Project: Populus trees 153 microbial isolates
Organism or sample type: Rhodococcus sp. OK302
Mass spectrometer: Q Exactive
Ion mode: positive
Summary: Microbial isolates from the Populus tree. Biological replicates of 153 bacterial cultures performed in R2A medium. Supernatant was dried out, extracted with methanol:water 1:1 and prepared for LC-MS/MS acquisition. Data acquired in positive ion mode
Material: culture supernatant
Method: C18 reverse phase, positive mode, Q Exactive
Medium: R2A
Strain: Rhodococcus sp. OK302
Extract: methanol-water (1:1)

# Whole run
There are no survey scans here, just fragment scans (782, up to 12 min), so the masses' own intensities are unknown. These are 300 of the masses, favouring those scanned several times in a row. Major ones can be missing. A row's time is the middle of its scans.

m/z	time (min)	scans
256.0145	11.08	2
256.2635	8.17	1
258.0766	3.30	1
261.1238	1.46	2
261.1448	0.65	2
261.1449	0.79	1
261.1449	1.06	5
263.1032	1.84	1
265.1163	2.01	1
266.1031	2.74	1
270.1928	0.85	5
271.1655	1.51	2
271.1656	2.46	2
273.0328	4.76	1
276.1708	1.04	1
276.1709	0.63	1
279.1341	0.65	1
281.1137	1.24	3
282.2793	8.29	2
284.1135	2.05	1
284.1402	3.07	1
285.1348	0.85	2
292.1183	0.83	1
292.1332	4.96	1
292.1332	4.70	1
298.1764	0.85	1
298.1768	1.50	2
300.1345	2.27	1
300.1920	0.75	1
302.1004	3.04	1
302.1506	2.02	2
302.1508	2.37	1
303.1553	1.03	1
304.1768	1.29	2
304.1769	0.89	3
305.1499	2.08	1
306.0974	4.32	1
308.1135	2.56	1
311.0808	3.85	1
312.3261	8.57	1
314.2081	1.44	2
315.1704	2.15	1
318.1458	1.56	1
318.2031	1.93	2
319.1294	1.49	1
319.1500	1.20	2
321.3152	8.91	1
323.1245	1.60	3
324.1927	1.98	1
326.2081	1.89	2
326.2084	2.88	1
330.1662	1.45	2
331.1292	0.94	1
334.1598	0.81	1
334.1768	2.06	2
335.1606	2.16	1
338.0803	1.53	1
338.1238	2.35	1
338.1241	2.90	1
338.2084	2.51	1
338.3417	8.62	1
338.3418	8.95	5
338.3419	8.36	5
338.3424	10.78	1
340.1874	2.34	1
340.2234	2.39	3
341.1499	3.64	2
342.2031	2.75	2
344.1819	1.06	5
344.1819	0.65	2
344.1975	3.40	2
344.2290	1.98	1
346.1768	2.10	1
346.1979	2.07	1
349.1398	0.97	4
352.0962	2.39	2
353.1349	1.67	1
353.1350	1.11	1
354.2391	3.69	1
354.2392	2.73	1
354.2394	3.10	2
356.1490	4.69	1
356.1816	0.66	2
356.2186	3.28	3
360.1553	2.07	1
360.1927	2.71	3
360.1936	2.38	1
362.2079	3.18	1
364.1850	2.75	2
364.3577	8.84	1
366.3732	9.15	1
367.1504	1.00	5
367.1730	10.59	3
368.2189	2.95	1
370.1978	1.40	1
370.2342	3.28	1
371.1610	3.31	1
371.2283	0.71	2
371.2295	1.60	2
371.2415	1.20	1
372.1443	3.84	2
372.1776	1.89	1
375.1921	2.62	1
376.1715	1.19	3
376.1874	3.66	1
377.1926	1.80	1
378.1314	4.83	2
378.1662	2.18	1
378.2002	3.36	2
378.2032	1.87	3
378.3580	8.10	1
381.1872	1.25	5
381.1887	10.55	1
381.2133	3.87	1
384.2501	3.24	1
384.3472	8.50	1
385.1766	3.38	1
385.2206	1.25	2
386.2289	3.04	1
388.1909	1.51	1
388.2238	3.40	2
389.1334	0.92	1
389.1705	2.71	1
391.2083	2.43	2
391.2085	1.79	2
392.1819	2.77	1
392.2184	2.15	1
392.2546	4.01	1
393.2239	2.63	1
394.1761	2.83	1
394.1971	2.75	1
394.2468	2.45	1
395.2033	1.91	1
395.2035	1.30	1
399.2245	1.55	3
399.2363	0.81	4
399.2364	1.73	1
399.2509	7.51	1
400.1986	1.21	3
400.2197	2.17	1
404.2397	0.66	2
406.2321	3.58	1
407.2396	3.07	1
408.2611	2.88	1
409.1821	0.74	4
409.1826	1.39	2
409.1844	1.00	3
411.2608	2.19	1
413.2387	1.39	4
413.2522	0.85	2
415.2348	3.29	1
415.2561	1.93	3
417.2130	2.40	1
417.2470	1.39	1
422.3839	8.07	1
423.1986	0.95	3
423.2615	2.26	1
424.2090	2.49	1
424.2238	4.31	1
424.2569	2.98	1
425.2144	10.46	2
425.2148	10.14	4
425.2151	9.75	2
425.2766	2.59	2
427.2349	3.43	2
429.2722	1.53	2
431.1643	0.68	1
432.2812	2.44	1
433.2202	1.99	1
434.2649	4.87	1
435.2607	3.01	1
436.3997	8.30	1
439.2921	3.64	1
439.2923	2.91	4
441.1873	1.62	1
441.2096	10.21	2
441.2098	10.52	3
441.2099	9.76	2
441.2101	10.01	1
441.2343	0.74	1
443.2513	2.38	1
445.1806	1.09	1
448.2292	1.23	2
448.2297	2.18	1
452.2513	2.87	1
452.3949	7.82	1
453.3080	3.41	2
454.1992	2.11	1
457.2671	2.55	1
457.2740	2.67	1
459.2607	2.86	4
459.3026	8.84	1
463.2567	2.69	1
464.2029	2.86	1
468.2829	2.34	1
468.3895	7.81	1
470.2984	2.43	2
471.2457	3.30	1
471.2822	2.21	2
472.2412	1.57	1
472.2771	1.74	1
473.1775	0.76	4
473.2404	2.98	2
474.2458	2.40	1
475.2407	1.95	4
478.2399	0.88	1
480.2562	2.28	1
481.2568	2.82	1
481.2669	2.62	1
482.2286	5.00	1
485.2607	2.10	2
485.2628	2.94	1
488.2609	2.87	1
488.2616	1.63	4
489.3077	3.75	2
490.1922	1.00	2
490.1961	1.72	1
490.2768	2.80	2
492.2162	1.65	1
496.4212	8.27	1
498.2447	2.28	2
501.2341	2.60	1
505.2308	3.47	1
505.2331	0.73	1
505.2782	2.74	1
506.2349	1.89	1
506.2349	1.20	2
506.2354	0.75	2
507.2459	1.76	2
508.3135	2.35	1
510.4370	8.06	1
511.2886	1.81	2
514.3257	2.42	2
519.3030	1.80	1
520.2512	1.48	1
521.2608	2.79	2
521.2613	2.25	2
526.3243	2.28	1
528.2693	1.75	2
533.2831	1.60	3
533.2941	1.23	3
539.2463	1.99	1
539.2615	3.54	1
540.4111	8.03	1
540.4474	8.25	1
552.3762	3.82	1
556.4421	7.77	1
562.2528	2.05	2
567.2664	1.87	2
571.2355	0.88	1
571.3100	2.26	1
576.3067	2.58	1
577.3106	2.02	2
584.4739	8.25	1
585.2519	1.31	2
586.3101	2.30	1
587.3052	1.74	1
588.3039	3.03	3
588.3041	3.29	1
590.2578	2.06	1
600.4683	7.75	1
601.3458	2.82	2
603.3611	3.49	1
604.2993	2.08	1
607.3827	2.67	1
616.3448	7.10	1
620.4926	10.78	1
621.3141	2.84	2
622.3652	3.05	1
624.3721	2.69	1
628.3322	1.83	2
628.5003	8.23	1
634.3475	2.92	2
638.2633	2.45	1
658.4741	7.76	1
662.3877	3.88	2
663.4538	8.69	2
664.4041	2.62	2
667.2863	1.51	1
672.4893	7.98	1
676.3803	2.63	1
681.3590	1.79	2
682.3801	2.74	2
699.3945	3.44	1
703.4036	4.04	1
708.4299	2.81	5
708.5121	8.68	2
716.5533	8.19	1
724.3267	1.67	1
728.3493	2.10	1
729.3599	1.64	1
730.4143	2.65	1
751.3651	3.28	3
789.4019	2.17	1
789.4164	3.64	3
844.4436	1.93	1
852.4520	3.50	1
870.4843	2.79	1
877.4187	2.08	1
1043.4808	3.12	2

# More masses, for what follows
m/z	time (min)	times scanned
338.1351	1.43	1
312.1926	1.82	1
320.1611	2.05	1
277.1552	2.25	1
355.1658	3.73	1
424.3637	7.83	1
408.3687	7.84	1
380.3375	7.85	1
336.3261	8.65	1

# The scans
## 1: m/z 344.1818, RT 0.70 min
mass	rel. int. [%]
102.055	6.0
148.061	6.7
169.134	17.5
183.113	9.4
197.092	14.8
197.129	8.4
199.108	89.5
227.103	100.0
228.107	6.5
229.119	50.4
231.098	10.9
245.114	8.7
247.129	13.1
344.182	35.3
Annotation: Tentatively Pro-Glu-Val, CC(C)C(NC(=O)C(CCC(=O)O)NC(=O)C1CCCN1)C(=O)O or a related isomer (C15H25N3O6, [M+H]+). Estimated probability 0.52. Class: Carboxylic acids and derivatives.
Ranked candidates for C15H25N3O6 [M+H]+: Pro-Glu-Val, CC(C)C(NC(=O)C(CCC(=O)O)NC(=O)C1CCCN1)C(=O)O: 0.26; none of these: 0.74
Annotated peaks: 102.055 C4H8NO2+; 148.061 C5H10NO4+; 169.134 C9H17N2O+; 183.113 C9H15N2O2+; 197.092 C9H13N2O3+; 197.129 C10H17N2O2+; 199.108 C9H15N2O3+; 227.103 C10H15N2O4+; 229.119 C10H17N2O4+; 231.098 C9H15N2O5+; 245.114 C10H17N2O5+ (C5H9NO lost); 247.129 C10H19N2O5+ (C5H7NO lost); 344.182 C15H26N3O6+ precursor

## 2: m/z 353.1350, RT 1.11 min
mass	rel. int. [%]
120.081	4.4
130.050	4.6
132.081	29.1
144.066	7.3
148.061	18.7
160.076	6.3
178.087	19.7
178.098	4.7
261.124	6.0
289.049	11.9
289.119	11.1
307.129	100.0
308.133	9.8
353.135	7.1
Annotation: Likely O=C(O)CCC(NC(=O)CNC(Cc1ccccc1)C(=O)O)C(=O)O or a close isomer (C16H20N2O7, [M+H]+). Estimated probability 0.81. Class: Carboxylic acids and derivatives.
Annotated peaks: 130.050 C5H8NO3+; 132.081 C9H10N+; 144.066 C6H10NO3+; 148.061 C5H10NO4+; 160.076 C10H10NO+; 178.087 C10H12NO2+; 261.124 C14H17N2O3+ (C2H4O4 lost); 289.119 C15H17N2O4+ (CH2O2 + H2O lost); 307.129 C15H19N2O5+ (CH2O2 lost); 353.135 C16H21N2O7+ precursor

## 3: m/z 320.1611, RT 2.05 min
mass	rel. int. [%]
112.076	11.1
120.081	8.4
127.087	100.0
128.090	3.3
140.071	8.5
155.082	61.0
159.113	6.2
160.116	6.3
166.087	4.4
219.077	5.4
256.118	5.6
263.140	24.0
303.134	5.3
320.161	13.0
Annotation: Likely Gly-Pro-Phe, NCC(=O)N1CCCC1C(=O)NC(Cc1ccccc1)C(=O)O or a close isomer (C16H21N3O4, [M+H]+). Estimated probability 0.72. Class: Polypeptides.
Annotated peaks: 112.076 C6H10NO+; 127.087 C6H11N2O+; 140.071 C7H10NO2+; 155.082 C7H11N2O2+; 159.113 C7H15N2O2+; 166.087 C9H12NO2+; 219.077 C11H11N2O3+; 263.140 C14H19N2O3+ (C2H3NO lost); 303.134 C16H19N2O4+ (NH3 lost); 320.161 C16H22N3O4+ precursor

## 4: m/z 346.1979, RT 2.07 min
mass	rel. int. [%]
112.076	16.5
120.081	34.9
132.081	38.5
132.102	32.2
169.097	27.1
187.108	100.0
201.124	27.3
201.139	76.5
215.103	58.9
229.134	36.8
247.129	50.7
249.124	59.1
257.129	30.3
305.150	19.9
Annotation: Tentatively Ile-Asp-Val, CCC(C)C(N)C(=O)NC(CC(=O)O)C(=O)NC(C(=O)O)C(C)C or a related isomer (C15H27N3O6, [M+H]+). Estimated probability 0.50. Class: Polypeptides.
Annotated peaks: 112.076 C6H10NO+; 132.081 C9H10N+; 132.102 C6H14NO2+; 169.097 C8H13N2O2+; 187.108 C8H15N2O3+; 201.124 C9H17N2O3+; 201.139 C13H17N2+; 215.103 C9H15N2O4+; 229.134 C14H17N2O+; 247.129 C10H19N2O5+ (C5H9NO lost); 249.124 C13H17N2O3+; 257.129 C15H17N2O2+

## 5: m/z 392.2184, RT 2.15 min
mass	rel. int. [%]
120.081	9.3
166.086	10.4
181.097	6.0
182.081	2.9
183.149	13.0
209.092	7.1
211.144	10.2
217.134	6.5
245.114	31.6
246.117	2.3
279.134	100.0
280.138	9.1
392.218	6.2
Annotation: Tentatively Ile-Pro-Tyr, CCC(C)C(N)C(=O)N1CCCC1C(=O)NC(Cc1ccc(O)cc1)C(=O)O or a related isomer (C20H29N3O5, [M+H]+). Estimated probability 0.52. Class: Carboxylic acids and derivatives.
Ranked candidates for C20H29N3O5 [M+H]+: Ile-Pro-Tyr, CCC(C)C(N)C(=O)N1CCCC1C(=O)NC(Cc1ccc(O)cc1)C(=O)O: 0.16; Leu-Pro-Tyr, CC(C)CC(N)C(=O)N1CCCC1C(=O)NC(Cc1ccc(O)cc1)C(=O)O: 0.11; none of these: 0.73
Annotated peaks: 166.086 C9H12NO2+; 181.097 C9H13N2O2+; 183.149 C10H19N2O+; 209.092 C10H13N2O3+; 211.144 C11H19N2O2+; 217.134 C13H17N2O+; 245.114 C10H17N2O5+; 279.134 C14H19N2O4+; 392.218 C20H30N3O5+ precursor

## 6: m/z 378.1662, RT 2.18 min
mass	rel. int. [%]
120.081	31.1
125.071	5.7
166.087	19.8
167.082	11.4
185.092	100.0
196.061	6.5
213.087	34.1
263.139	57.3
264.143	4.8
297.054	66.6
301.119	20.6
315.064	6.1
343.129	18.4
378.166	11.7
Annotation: Tentatively Asp-Pro-Phe, NC(CC(=O)O)C(=O)N1CCCC1C(=O)NC(Cc1ccccc1)C(=O)O or a related isomer (C18H23N3O6, [M+H]+). Estimated probability 0.52.
Ranked candidates for C18H23N3O6 [M+H]+: Asp-Pro-Phe, NC(CC(=O)O)C(=O)N1CCCC1C(=O)NC(Cc1ccccc1)C(=O)O: 0.27; none of these: 0.73
Annotated peaks: 125.071 C6H9N2O+; 166.087 C9H12NO2+; 167.082 C8H11N2O2+; 185.092 C8H13N2O3+; 196.061 C9H10NO4+; 213.087 C9H13N2O4+; 263.139 C14H19N2O3+; 301.119 C16H17N2O4+ (C2H7NO2 lost); 343.129 C18H19N2O5+ (H2O + NH3 lost); 378.166 C18H24N3O6+ precursor

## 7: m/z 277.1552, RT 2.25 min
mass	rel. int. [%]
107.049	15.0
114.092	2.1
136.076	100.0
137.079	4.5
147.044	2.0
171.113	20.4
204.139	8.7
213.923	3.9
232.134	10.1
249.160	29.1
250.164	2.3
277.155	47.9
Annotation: C15H20N2O3, [M+H]+: Cyclo(Tyr-Leu) or an isomer (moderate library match). CC(C)CC1NC(=O)C(Cc2ccc(O)cc2)NC1=O. Compound class: Carboxylic acids and derivatives.
Annotated peaks: 107.049 C7H7O+; 136.076 C8H10NO+; 171.113 C8H15N2O2+; 232.134 C14H18NO2+ (CH3NO lost); 249.160 C14H21N2O2+ (CO lost); 277.155 C15H21N2O3+ precursor

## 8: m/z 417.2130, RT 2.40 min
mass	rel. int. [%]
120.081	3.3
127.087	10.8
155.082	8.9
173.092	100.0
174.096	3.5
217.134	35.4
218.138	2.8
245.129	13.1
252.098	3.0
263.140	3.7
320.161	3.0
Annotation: Tentatively O=C(O)CNC(=O)C1CCCN1C(=O)C(Cc1ccccc1)NC(=O)C1CCCN1 or a related isomer (C21H28N4O5, [M+H]+). Estimated probability 0.53.
Annotated peaks: 127.087 C6H11N2O+; 155.082 C7H11N2O2+; 173.092 C7H13N2O3+; 217.134 C13H17N2O+; 245.129 C14H17N2O2+

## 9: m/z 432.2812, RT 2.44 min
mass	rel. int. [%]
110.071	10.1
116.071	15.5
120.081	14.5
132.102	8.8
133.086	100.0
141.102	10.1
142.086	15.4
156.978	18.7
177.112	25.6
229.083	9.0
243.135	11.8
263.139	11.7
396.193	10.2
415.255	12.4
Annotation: Likely Nonaethylene glycol, OCCOCCOCCOCCOCCOCCOCCOCCOCCO or a close isomer (C18H38O10, [M+NH4]+). This scan alone may not settle the call. Estimated probability 0.74.
Ranked candidates for C18H38O10 [M+NH4]+: Nonaethylene glycol, OCCOCCOCCOCCOCCOCCOCCOCCOCCO: 0.30; none of these: 0.70
Annotated peaks: 133.086 C6H13O3+; 177.112 C8H17O4+; 415.255 C18H39O10+ (NH3 lost)

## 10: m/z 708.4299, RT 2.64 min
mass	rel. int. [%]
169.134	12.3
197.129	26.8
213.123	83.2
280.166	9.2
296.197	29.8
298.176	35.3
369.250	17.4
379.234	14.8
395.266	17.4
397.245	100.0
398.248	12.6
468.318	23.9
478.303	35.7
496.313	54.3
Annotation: Likely CC(C)C(NC(=O)C(NC(=O)C1CCCN1C(=O)C(N)C(C)O)C(C)C)C(=O)NC(C(=O)N1CCCC1C(=O)N1CCCC1C(=O)O)C(C)C or a close isomer (C34H57N7O9, [M+H]+). Estimated probability 0.80. Class: Polypeptides.
Annotated peaks: 169.134 C9H17N2O+; 197.129 C10H17N2O2+; 213.123 C10H17N2O3+; 280.166 C14H22N3O3+; 296.197 C15H26N3O3+; 298.176 C14H24N3O4+; 496.313 C24H42N5O6+

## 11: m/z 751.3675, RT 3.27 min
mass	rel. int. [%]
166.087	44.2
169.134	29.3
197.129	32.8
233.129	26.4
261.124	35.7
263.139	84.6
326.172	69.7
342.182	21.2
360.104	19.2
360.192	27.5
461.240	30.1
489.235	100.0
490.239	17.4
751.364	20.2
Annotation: Likely CC(C)C(NC(=O)C1CCCN1C(=O)C(N)Cc1ccc(O)cc1)C(=O)NC(CCC(=O)O)C(=O)N1CCCC1C(=O)NC(Cc1ccccc1)C(=O)O or a close isomer (C38H50N6O10, [M+H]+). Estimated probability 0.78. Class: Carboxylic acids and derivatives.
Annotated peaks: 166.087 C9H12NO2+; 169.134 C9H17N2O+; 197.129 C10H17N2O2+; 233.129 C13H17N2O2+; 261.124 C14H17N2O3+; 263.139 C14H19N2O3+; 326.172 C15H24N3O5+; 342.182 C19H24N3O3+; 360.104 C13H18N3O9+; 360.192 C19H26N3O4+; 489.235 C24H33N4O7+; 751.364 C38H51N6O10+ precursor

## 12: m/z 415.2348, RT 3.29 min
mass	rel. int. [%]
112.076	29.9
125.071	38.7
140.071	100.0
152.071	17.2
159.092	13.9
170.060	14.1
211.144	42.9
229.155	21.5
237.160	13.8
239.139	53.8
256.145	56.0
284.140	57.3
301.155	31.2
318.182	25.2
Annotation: Tentatively CCC(C)C(NC(=O)C(Cc1c[nH]c2ccccc12)NC(=O)C1CCCN1)C(=O)O or a related isomer (C22H30N4O4, [M+H]+). Estimated probability 0.51. Class: Carboxylic acids and derivatives.
Annotated peaks: 112.076 C6H10NO+; 125.071 C6H9N2O+; 140.071 C7H10NO2+; 152.071 C8H10NO2+; 159.092 C10H11N2+; 170.060 C11H8NO+; 211.144 C11H19N2O2+; 229.155 C11H21N2O3+; 237.160 C13H21N2O2+; 239.139 C12H19N2O3+; 256.145 C15H18N3O+; 284.140 C16H18N3O2+; 301.155 C17H21N2O3+; 318.182 C17H24N3O3+ (C5H7NO lost)

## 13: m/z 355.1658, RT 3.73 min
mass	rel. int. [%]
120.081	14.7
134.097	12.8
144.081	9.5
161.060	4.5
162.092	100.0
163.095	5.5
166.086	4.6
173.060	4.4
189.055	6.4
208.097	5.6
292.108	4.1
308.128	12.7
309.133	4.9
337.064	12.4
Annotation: Tentatively CC(=O)NC(Cc1ccccc1)C(=O)NC(Cc1ccccc1)C(=O)O or a related isomer (C20H22N2O4, [M+H]+). Estimated probability 0.51. Class: Carboxylic acids and derivatives.
Annotated peaks: 134.097 C9H12N+; 144.081 C10H10N+; 161.060 C10H9O2+; 162.092 C10H12NO+; 166.086 C9H12NO2+; 173.060 C11H9O2+; 189.055 C11H9O3+; 208.097 C11H14NO3+; 308.128 C19H18NO3+ (CH5NO lost)

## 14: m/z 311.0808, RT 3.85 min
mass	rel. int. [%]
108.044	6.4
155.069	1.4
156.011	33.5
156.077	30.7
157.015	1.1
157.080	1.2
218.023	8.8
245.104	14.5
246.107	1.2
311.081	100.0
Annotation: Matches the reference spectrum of Sulfadimethoxine. Formula C12H14N4O4S, ion [M+H]+, structure COc1cc(NS(=O)(=O)c2ccc(N)cc2)nc(OC)n1. (Benzene and substituted derivatives).
Annotated peaks: 108.044 C6H6NO+; 156.011 C6H6NO2S+ from *S(=O)(=O)c1ccc(N)cc1; 156.077 C6H10N3O2+ from *Nc1cc(OC)nc(OC)n1; 218.023 C6H8N3O4S+ from *S(=O)(=O)Nc1cc(OC)nc(OC)n1; 245.104 C12H13N4O2+ (H2O2S lost); 311.081 C12H15N4O4S+ precursor

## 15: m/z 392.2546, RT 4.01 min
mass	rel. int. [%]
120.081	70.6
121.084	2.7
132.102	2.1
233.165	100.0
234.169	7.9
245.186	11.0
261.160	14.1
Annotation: Tentatively Phe-Leu-Leu, CC(C)CC(NC(=O)C(CC(C)C)NC(=O)C(N)Cc1ccccc1)C(=O)O or a related isomer (C21H33N3O4, [M+H]+). Estimated probability 0.53. Class: Polypeptides.
Ranked candidates for C21H33N3O4 [M+H]+: Phe-Leu-Leu, CC(C)CC(NC(=O)C(CC(C)C)NC(=O)C(N)Cc1ccccc1)C(=O)O: 0.34; Phe-Leu-Ile, CCC(C)C(NC(=O)C(CC(C)C)NC(=O)C(N)Cc1ccccc1)C(=O)O: 0.14; Phe-Ile-Leu, CCC(C)C(NC(=O)C(N)Cc1ccccc1)C(=O)NC(CC(C)C)C(=O)O: 0.08; Phe-Ile-Ile, CCC(C)C(NC(=O)C(NC(=O)C(N)Cc1ccccc1)C(C)CC)C(=O)O: 0.05; none of these: 0.39
Annotated peaks: 233.165 C14H21N2O+; 245.186 C12H25N2O3+; 261.160 C15H21N2O2+

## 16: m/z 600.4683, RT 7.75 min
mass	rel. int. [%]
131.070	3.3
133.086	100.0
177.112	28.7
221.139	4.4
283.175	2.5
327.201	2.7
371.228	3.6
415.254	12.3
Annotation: Likely Polidocanol, CCCCCCCCCCCCOCCOCCOCCOCCOCCOCCOCCOCCOCCO or a close isomer (C30H62O10, [M+NH4]+). Estimated probability 0.76. Class: Organooxygen compounds.
Annotated peaks: 133.086 C6H13O3+; 177.112 C8H17O4+; 221.139 C10H21O5+; 415.254 C18H39O10+

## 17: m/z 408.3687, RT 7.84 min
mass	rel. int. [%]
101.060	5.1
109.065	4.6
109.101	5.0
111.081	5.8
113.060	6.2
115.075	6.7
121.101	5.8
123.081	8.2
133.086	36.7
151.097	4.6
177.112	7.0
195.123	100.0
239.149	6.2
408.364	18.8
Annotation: Tentatively 2-[2-[2-(2-tetradecoxyethoxy)ethoxy]ethoxy]ethanol, CCCCCCCCCCCCCCOCCOCCOCCOCCO or a related isomer (C22H46O5, [M+NH4]+). Estimated probability 0.69.
Annotated peaks: 101.060 C5H9O2+; 109.065 C7H9O+; 109.101 C8H13+; 111.081 C7H11O+; 113.060 C6H9O2+; 115.075 C6H11O2+; 121.101 C9H13+; 123.081 C8H11O+; 151.097 C6H15O4+; 195.123 C8H19O5+

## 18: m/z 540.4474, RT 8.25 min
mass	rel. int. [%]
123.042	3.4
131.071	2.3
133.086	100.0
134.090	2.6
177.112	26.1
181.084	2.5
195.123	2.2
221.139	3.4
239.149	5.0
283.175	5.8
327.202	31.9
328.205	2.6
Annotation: Tentatively CCCCCCCCCCCCCCOCCOCCOCCOCCOCCOCCOCCO or a related isomer (C28H58O8, [M+NH4]+). Estimated probability 0.51. Class: Organooxygen compounds.
Annotated peaks: 239.149 C10H23O6+; 283.175 C12H27O7+; 327.202 C14H31O8+

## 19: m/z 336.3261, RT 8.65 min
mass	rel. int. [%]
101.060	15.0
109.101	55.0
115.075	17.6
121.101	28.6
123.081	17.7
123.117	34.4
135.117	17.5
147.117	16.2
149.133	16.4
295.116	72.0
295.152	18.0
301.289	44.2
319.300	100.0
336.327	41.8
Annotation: Likely the lipid FA 22:2 amide (C22H41NO, [M+H]+). Estimated probability 0.83.
Annotated peaks: 109.101 C8H13+; 121.101 C9H13+; 123.081 C8H11O+; 123.117 C9H15+; 135.117 C10H15+; 147.117 C11H15+; 149.133 C11H17+; 301.289 C22H37+ (H2O + NH3 lost); 319.300 C22H39O+ (NH3 lost); 336.327 C22H42NO+ precursor

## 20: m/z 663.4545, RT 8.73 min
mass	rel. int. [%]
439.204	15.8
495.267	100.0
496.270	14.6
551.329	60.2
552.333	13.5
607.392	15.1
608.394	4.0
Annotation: [M+H]+ of Tris(2,4-di-tert-butylphenyl)phosphate (C42H63O4P); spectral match. CC(C)(C)c1ccc(OP(=O)(Oc2ccc(C(C)(C)C)cc2C(C)(C)C)Oc2ccc(C(C)(C)C)cc2C(C)(C)C)c(C(C)(C)C)c1. Belongs to Organic acids and derivatives / Organic phosphoric acids and derivatives.
Annotated peaks: 439.204 C26H32O4P+; 495.267 C30H40O4P+; 551.329 C34H48O4P+; 607.392 C38H56O4P+ (C4H8 lost)

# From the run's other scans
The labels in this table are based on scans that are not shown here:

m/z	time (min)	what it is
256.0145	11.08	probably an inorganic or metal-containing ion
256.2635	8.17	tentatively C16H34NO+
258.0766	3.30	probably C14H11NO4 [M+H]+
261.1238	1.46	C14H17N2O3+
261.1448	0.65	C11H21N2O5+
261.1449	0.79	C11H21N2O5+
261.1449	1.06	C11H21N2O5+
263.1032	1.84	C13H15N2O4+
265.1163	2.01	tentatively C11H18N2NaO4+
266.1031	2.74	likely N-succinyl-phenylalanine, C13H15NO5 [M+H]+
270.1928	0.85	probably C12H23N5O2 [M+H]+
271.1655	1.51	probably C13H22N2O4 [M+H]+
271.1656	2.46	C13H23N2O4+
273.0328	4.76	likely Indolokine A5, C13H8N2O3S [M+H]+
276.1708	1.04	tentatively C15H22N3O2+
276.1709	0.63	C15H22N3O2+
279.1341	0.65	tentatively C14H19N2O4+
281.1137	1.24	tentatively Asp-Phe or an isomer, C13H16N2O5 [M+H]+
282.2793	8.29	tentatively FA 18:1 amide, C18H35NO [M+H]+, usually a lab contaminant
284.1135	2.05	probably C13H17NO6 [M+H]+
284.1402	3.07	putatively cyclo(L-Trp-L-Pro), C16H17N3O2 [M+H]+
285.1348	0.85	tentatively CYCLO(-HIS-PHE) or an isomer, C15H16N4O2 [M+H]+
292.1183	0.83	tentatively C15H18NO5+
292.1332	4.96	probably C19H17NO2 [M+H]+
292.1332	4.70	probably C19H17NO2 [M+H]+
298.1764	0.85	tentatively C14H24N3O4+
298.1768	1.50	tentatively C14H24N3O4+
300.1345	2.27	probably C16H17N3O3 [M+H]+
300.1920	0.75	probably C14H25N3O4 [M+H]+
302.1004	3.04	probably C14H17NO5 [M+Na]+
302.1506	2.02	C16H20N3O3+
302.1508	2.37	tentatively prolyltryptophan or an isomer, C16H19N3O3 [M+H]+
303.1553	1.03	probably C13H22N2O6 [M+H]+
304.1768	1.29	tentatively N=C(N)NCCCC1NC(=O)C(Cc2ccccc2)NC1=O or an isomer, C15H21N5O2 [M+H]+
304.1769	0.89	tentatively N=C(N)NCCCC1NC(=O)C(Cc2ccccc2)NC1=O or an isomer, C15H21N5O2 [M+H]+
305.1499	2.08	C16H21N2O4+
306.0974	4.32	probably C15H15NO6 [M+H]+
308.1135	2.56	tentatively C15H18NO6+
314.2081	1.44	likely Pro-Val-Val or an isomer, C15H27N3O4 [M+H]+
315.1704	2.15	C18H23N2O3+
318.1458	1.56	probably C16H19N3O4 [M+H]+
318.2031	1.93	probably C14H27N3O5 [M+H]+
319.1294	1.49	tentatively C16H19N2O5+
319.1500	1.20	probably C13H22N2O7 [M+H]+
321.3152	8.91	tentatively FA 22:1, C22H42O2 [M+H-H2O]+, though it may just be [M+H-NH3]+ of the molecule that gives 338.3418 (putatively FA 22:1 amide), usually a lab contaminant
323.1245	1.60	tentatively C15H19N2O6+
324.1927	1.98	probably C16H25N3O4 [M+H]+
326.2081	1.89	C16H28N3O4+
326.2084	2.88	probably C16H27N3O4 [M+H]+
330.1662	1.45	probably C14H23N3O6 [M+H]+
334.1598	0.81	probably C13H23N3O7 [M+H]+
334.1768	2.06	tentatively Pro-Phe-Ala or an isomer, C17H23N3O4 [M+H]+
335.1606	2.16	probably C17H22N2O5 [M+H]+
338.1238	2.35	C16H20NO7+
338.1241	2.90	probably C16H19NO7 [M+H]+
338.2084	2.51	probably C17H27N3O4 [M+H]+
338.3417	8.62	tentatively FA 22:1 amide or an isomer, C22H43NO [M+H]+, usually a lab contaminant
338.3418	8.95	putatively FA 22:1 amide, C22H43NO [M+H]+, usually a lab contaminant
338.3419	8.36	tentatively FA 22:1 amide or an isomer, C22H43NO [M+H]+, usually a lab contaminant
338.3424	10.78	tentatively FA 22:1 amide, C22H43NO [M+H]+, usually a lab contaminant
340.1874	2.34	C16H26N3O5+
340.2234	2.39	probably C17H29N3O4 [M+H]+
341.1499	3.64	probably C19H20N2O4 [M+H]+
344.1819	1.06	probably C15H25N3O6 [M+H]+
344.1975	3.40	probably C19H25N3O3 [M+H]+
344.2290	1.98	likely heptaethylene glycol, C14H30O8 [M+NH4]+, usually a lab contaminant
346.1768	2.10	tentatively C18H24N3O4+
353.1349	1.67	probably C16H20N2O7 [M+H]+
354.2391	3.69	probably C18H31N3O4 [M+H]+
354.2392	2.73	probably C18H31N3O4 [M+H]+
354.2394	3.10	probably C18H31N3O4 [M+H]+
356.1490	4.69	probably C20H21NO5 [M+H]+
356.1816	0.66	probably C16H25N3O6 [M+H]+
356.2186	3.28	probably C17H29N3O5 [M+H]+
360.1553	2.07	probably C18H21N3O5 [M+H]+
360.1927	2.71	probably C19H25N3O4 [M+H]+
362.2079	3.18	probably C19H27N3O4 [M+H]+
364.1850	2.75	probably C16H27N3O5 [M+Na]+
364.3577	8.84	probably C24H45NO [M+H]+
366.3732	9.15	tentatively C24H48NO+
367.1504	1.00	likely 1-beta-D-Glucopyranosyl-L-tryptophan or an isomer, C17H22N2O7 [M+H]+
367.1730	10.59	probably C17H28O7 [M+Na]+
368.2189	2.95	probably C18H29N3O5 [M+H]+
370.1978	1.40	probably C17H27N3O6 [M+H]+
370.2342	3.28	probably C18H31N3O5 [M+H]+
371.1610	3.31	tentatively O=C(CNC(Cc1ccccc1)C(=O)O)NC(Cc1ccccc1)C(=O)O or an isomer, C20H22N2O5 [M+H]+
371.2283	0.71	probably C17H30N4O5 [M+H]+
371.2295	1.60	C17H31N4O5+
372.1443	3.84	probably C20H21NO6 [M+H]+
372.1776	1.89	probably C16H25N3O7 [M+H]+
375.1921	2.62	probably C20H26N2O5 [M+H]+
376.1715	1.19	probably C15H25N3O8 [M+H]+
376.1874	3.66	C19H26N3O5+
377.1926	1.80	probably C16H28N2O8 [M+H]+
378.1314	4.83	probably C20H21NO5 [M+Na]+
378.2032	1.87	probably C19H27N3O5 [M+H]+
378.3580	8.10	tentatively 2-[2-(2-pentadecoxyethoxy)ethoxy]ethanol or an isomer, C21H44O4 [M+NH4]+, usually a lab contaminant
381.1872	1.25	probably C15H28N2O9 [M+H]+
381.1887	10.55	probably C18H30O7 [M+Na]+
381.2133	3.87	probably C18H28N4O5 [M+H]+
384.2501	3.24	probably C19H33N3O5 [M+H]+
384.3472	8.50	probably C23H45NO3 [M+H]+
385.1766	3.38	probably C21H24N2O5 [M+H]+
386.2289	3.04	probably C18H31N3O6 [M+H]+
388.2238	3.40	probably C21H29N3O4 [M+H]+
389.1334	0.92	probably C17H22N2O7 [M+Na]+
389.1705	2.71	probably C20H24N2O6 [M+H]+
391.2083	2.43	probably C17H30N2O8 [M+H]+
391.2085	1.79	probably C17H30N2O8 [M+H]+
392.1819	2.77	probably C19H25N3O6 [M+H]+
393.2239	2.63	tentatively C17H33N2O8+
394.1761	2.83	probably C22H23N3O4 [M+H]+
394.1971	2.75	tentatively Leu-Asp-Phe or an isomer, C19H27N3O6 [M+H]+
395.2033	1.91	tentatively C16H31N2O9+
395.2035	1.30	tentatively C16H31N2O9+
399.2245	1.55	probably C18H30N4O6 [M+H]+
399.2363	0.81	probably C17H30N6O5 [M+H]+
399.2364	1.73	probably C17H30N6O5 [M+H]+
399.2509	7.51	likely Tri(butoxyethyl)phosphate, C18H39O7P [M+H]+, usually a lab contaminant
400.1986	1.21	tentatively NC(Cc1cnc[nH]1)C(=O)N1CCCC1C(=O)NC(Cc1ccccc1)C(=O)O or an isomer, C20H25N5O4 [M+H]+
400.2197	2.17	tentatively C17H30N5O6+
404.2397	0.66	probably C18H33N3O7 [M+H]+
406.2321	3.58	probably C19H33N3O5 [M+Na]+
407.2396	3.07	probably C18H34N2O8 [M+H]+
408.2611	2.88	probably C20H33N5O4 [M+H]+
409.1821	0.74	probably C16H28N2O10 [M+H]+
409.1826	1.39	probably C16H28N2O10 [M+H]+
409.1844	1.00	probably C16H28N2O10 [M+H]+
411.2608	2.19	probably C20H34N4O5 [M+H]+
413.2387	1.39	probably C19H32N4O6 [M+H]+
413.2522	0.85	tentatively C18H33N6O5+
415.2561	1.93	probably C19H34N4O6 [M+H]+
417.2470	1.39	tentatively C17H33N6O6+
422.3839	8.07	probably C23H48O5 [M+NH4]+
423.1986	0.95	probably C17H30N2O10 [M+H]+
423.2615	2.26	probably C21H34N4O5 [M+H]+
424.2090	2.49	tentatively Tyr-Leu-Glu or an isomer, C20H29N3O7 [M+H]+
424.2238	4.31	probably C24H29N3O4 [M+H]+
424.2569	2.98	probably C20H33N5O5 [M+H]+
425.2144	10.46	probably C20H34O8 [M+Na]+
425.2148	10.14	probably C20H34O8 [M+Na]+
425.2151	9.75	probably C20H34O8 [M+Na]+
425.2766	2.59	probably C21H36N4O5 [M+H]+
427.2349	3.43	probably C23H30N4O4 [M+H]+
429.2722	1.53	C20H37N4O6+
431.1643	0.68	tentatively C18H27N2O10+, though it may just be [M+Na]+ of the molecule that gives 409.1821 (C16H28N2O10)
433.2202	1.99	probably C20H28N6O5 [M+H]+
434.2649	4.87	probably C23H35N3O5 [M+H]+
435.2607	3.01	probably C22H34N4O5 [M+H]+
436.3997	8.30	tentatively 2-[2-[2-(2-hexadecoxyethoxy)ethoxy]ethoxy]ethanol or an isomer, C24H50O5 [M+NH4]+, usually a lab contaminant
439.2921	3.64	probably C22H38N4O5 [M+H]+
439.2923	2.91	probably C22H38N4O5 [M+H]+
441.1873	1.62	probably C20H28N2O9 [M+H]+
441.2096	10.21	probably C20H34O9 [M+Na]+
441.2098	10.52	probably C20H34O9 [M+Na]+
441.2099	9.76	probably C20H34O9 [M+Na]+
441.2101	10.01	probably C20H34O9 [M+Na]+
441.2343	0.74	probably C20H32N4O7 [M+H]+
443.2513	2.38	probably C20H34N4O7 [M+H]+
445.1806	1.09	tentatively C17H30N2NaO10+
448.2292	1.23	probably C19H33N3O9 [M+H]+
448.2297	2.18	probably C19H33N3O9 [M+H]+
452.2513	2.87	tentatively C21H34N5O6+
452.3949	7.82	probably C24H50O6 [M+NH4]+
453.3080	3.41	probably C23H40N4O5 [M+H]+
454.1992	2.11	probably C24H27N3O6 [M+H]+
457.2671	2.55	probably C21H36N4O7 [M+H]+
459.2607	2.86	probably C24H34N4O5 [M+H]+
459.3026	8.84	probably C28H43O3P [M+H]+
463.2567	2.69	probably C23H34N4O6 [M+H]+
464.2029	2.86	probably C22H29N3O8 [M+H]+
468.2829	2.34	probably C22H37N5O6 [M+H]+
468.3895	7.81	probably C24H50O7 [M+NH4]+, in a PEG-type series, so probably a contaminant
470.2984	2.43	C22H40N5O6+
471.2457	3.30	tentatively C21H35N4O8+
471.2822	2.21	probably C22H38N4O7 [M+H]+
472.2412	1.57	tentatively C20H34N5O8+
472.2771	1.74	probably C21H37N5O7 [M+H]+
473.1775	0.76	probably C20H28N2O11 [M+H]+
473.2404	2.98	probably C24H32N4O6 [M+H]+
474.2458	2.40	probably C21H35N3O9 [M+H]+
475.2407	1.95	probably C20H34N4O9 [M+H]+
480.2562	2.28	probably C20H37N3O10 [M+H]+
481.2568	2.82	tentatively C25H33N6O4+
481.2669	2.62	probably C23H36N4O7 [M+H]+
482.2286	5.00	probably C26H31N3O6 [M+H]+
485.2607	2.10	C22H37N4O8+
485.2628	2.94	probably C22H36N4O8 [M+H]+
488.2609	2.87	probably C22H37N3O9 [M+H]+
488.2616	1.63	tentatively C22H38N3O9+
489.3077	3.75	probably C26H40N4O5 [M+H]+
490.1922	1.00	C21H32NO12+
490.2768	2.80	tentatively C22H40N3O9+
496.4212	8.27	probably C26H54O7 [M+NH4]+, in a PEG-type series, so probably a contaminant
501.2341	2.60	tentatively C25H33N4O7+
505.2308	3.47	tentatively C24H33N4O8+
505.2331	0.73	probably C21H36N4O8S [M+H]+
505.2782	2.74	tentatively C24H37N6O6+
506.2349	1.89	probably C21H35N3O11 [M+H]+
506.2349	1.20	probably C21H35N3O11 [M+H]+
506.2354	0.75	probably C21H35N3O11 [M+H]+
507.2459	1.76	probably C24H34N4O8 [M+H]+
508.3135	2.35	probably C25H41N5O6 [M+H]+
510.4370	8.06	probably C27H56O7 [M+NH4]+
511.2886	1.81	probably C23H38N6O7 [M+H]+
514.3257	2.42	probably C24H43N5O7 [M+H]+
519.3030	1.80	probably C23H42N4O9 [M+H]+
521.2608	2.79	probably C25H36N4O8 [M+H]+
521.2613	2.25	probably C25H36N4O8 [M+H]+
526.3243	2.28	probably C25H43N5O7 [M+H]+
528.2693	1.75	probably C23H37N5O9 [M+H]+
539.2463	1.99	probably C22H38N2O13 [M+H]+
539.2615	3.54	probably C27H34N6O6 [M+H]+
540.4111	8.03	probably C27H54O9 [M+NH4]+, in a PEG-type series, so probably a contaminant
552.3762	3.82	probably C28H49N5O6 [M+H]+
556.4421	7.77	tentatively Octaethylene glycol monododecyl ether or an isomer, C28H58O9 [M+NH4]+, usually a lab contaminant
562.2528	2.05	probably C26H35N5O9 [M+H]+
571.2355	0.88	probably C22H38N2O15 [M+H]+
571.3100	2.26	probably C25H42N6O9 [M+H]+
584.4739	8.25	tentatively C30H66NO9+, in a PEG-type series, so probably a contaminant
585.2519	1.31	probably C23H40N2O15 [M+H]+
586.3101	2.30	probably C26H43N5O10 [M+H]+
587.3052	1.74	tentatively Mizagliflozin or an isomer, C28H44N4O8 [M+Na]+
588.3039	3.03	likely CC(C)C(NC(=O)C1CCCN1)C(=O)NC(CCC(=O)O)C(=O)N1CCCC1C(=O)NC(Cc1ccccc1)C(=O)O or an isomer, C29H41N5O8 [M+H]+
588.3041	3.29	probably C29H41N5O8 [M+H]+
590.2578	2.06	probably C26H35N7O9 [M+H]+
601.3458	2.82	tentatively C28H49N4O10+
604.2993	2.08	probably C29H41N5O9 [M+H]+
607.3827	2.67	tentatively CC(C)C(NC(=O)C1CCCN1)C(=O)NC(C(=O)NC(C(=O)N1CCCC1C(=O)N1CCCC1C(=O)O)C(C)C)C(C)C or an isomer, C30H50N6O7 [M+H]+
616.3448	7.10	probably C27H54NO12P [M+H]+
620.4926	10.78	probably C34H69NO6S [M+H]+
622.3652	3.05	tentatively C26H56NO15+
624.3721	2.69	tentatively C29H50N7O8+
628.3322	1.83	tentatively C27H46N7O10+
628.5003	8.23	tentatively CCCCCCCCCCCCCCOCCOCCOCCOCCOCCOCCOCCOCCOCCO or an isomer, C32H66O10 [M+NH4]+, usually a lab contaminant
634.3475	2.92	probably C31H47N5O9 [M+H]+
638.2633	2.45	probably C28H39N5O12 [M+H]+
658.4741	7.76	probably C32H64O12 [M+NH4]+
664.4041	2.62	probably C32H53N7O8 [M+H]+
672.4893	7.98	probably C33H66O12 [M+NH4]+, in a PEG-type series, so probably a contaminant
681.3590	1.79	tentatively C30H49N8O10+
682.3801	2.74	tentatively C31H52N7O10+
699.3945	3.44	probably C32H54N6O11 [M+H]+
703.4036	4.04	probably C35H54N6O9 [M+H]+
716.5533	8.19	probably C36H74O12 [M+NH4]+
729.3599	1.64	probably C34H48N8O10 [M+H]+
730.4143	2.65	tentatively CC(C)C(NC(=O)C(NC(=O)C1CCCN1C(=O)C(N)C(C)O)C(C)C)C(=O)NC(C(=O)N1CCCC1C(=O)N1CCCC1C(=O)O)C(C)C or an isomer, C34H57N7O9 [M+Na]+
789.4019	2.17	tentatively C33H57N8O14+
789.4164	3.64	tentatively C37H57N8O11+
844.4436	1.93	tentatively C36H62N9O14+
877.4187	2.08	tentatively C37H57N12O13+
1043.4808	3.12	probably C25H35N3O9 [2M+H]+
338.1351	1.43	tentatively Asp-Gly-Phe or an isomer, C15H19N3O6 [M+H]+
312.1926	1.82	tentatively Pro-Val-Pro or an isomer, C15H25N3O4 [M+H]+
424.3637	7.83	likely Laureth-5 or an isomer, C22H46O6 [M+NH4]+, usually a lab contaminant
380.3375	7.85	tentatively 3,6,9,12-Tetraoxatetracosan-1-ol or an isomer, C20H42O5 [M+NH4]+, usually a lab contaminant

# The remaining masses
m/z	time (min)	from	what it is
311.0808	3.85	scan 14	putatively Sulfadimethoxine, C12H14N4O4S [M+H]+, often an added standard
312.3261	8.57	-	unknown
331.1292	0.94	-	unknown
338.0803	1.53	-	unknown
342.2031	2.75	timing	probably [M+H]+ of the molecule that gives 364.1850 (C16H27N3O5)
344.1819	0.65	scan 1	tentatively Pro-Glu-Val or an isomer, C15H25N3O6 [M+H]+
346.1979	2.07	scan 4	tentatively Ile-Asp-Val or an isomer, C15H27N3O6 [M+H]+
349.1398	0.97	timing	probably [M+H-H2O]+ of the molecule that gives 367.1504 (likely 1-beta-D-Glucopyranosyl-L-tryptophan or an isomer)
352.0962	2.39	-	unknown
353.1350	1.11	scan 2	likely O=C(O)CCC(NC(=O)CNC(Cc1ccccc1)C(=O)O)C(=O)O or an isomer, C16H20N2O7 [M+H]+
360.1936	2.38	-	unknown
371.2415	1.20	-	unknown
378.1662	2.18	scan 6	tentatively Asp-Pro-Phe or an isomer, C18H23N3O6 [M+H]+
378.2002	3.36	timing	probably [M+Na]+ of the molecule that gives 356.2186 (C17H29N3O5)
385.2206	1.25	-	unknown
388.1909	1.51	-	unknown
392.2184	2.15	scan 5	tentatively Ile-Pro-Tyr or an isomer, C20H29N3O5 [M+H]+
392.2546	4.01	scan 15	tentatively Phe-Leu-Leu or an isomer, C21H33N3O4 [M+H]+
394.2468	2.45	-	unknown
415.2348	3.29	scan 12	tentatively CCC(C)C(NC(=O)C(Cc1c[nH]c2ccccc12)NC(=O)C1CCCN1)C(=O)O or an isomer, C22H30N4O4 [M+H]+
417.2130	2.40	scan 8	tentatively O=C(O)CNC(=O)C1CCCN1C(=O)C(Cc1ccccc1)NC(=O)C1CCCN1 or an isomer, C21H28N4O5 [M+H]+
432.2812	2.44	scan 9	likely Nonaethylene glycol or an isomer, C18H38O10 [M+NH4]+, usually a lab contaminant
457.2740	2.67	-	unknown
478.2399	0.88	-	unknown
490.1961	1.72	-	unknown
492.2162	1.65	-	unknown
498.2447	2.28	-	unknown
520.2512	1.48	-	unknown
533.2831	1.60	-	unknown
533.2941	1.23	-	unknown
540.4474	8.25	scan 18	tentatively CCCCCCCCCCCCCCOCCOCCOCCOCCOCCOCCOCCO or an isomer, C28H58O8 [M+NH4]+, usually a lab contaminant
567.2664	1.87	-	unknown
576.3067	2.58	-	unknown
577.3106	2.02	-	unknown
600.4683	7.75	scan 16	likely Polidocanol or an isomer, C30H62O10 [M+NH4]+, usually a lab contaminant
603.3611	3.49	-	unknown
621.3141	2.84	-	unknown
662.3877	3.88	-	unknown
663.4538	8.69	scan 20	putatively Tris(2,4-di-tert-butylphenyl)phosphate, C42H63O4P [M+H]+, usually a lab contaminant
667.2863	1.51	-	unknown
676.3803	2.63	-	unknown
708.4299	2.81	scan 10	likely CC(C)C(NC(=O)C(NC(=O)C1CCCN1C(=O)C(N)C(C)O)C(C)C)C(=O)NC(C(=O)N1CCCC1C(=O)N1CCCC1C(=O)O)C(C)C or an isomer, C34H57N7O9 [M+H]+
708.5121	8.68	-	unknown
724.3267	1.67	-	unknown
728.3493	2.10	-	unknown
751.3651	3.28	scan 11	likely CC(C)C(NC(=O)C1CCCN1C(=O)C(N)Cc1ccc(O)cc1)C(=O)NC(CCC(=O)O)C(=O)N1CCCC1C(=O)NC(Cc1ccccc1)C(=O)O or an isomer, C38H50N6O10 [M+H]+
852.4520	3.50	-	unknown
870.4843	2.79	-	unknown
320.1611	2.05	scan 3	likely Gly-Pro-Phe or an isomer, C16H21N3O4 [M+H]+
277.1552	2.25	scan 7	tentatively Cyclo(Tyr-Leu) or an isomer, C15H20N2O3 [M+H]+
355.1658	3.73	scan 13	tentatively CC(=O)NC(Cc1ccccc1)C(=O)NC(Cc1ccccc1)C(=O)O or an isomer, C20H22N2O4 [M+H]+
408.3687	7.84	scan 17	tentatively 2-[2-[2-(2-tetradecoxyethoxy)ethoxy]ethoxy]ethanol or an isomer, C22H46O5 [M+NH4]+, usually a lab contaminant
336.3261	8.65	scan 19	likely FA 22:2 amide, C22H41NO [M+H]+, usually a lab contaminant

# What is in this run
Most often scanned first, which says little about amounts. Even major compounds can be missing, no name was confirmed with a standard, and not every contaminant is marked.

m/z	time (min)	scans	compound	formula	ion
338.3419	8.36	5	tentatively FA 22:1 amide or an isomer, usually a lab contaminant	C22H43NO	[M+H]+
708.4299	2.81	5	likely CC(C)C(NC(=O)C(NC(=O)C1CCCN1C(=O)C(N)C(C)O)C(C)C)C(=O)NC(C(=O)N1CCCC1C(=O)N1CCCC1C(=O)O)C(C)C or an isomer	C34H57N7O9	[M+H]+
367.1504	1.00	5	likely 1-beta-D-Glucopyranosyl-L-tryptophan or an isomer	C17H22N2O7	[M+H]+
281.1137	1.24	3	tentatively Asp-Phe or an isomer	C13H16N2O5	[M+H]+
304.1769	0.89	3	tentatively N=C(N)NCCCC1NC(=O)C(Cc2ccccc2)NC1=O or an isomer	C15H21N5O2	[M+H]+
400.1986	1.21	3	tentatively NC(Cc1cnc[nH]1)C(=O)N1CCCC1C(=O)NC(Cc1ccccc1)C(=O)O or an isomer	C20H25N5O4	[M+H]+
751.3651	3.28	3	likely CC(C)C(NC(=O)C1CCCN1C(=O)C(N)Cc1ccc(O)cc1)C(=O)NC(CCC(=O)O)C(=O)N1CCCC1C(=O)NC(Cc1ccccc1)C(=O)O or an isomer	C38H50N6O10	[M+H]+
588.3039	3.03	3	likely CC(C)C(NC(=O)C1CCCN1)C(=O)NC(CCC(=O)O)C(=O)N1CCCC1C(=O)NC(Cc1ccccc1)C(=O)O or an isomer	C29H41N5O8	[M+H]+
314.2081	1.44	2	likely Pro-Val-Val or an isomer	C15H27N3O4	[M+H]+
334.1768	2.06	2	tentatively Pro-Phe-Ala or an isomer	C17H23N3O4	[M+H]+
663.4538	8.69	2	putatively Tris(2,4-di-tert-butylphenyl)phosphate, usually a lab contaminant	C42H63O4P	[M+H]+
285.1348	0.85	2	tentatively CYCLO(-HIS-PHE) or an isomer	C15H16N4O2	[M+H]+
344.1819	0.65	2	tentatively Pro-Glu-Val or an isomer	C15H25N3O6	[M+H]+
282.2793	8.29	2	tentatively FA 18:1 amide, usually a lab contaminant	C18H35NO	[M+H]+
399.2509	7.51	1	likely Tri(butoxyethyl)phosphate, usually a lab contaminant	C18H39O7P	[M+H]+
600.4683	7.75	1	likely Polidocanol or an isomer, usually a lab contaminant	C30H62O10	[M+NH4]+
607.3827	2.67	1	tentatively CC(C)C(NC(=O)C1CCCN1)C(=O)NC(C(=O)NC(C(=O)N1CCCC1C(=O)N1CCCC1C(=O)O)C(C)C)C(C)C or an isomer	C30H50N6O7	[M+H]+
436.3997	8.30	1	tentatively 2-[2-[2-(2-hexadecoxyethoxy)ethoxy]ethoxy]ethanol or an isomer, usually a lab contaminant	C24H50O5	[M+NH4]+
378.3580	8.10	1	tentatively 2-[2-(2-pentadecoxyethoxy)ethoxy]ethanol or an isomer, usually a lab contaminant	C21H44O4	[M+NH4]+
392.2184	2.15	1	tentatively Ile-Pro-Tyr or an isomer	C20H29N3O5	[M+H]+
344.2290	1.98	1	likely heptaethylene glycol, usually a lab contaminant	C14H30O8	[M+NH4]+
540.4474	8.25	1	tentatively CCCCCCCCCCCCCCOCCOCCOCCOCCOCCOCCOCCO or an isomer, usually a lab contaminant	C28H58O8	[M+NH4]+
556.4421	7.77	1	tentatively Octaethylene glycol monododecyl ether or an isomer, usually a lab contaminant	C28H58O9	[M+NH4]+
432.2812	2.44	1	likely Nonaethylene glycol or an isomer, usually a lab contaminant	C18H38O10	[M+NH4]+
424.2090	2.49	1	tentatively Tyr-Leu-Glu or an isomer	C20H29N3O7	[M+H]+
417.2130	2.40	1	tentatively O=C(O)CNC(=O)C1CCCN1C(=O)C(Cc1ccccc1)NC(=O)C1CCCN1 or an isomer	C21H28N4O5	[M+H]+
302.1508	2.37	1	tentatively prolyltryptophan or an isomer	C16H19N3O3	[M+H]+
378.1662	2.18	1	tentatively Asp-Pro-Phe or an isomer	C18H23N3O6	[M+H]+
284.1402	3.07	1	putatively cyclo(L-Trp-L-Pro)	C16H17N3O2	[M+H]+
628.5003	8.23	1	tentatively CCCCCCCCCCCCCCOCCOCCOCCOCCOCCOCCOCCOCCOCCO or an isomer, usually a lab contaminant	C32H66O10	[M+NH4]+
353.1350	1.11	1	likely O=C(O)CCC(NC(=O)CNC(Cc1ccccc1)C(=O)O)C(=O)O or an isomer	C16H20N2O7	[M+H]+
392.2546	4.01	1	tentatively Phe-Leu-Leu or an isomer	C21H33N3O4	[M+H]+
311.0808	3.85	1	putatively Sulfadimethoxine, often an added standard	C12H14N4O4S	[M+H]+
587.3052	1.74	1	tentatively Mizagliflozin or an isomer	C28H44N4O8	[M+Na]+
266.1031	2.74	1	likely N-succinyl-phenylalanine	C13H15NO5	[M+H]+
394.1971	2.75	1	tentatively Leu-Asp-Phe or an isomer	C19H27N3O6	[M+H]+
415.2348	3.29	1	tentatively CCC(C)C(NC(=O)C(Cc1c[nH]c2ccccc12)NC(=O)C1CCCN1)C(=O)O or an isomer	C22H30N4O4	[M+H]+
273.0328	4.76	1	likely Indolokine A5	C13H8N2O3S	[M+H]+
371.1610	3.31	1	tentatively O=C(CNC(Cc1ccccc1)C(=O)O)NC(Cc1ccccc1)C(=O)O or an isomer	C20H22N2O5	[M+H]+
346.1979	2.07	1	tentatively Ile-Asp-Val or an isomer	C15H27N3O6	[M+H]+
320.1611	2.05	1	likely Gly-Pro-Phe or an isomer	C16H21N3O4	[M+H]+
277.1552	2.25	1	tentatively Cyclo(Tyr-Leu) or an isomer	C15H20N2O3	[M+H]+
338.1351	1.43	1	tentatively Asp-Gly-Phe or an isomer	C15H19N3O6	[M+H]+
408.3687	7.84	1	tentatively 2-[2-[2-(2-tetradecoxyethoxy)ethoxy]ethoxy]ethanol or an isomer, usually a lab contaminant	C22H46O5	[M+NH4]+
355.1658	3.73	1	tentatively CC(=O)NC(Cc1ccccc1)C(=O)NC(Cc1ccccc1)C(=O)O or an isomer	C20H22N2O4	[M+H]+
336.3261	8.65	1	likely FA 22:2 amide, usually a lab contaminant	C22H41NO	[M+H]+
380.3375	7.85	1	tentatively 3,6,9,12-Tetraoxatetracosan-1-ol or an isomer, usually a lab contaminant	C20H42O5	[M+NH4]+
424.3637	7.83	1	likely Laureth-5 or an isomer, usually a lab contaminant	C22H46O6	[M+NH4]+
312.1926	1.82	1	tentatively Pro-Val-Pro or an isomer	C15H25N3O4	[M+H]+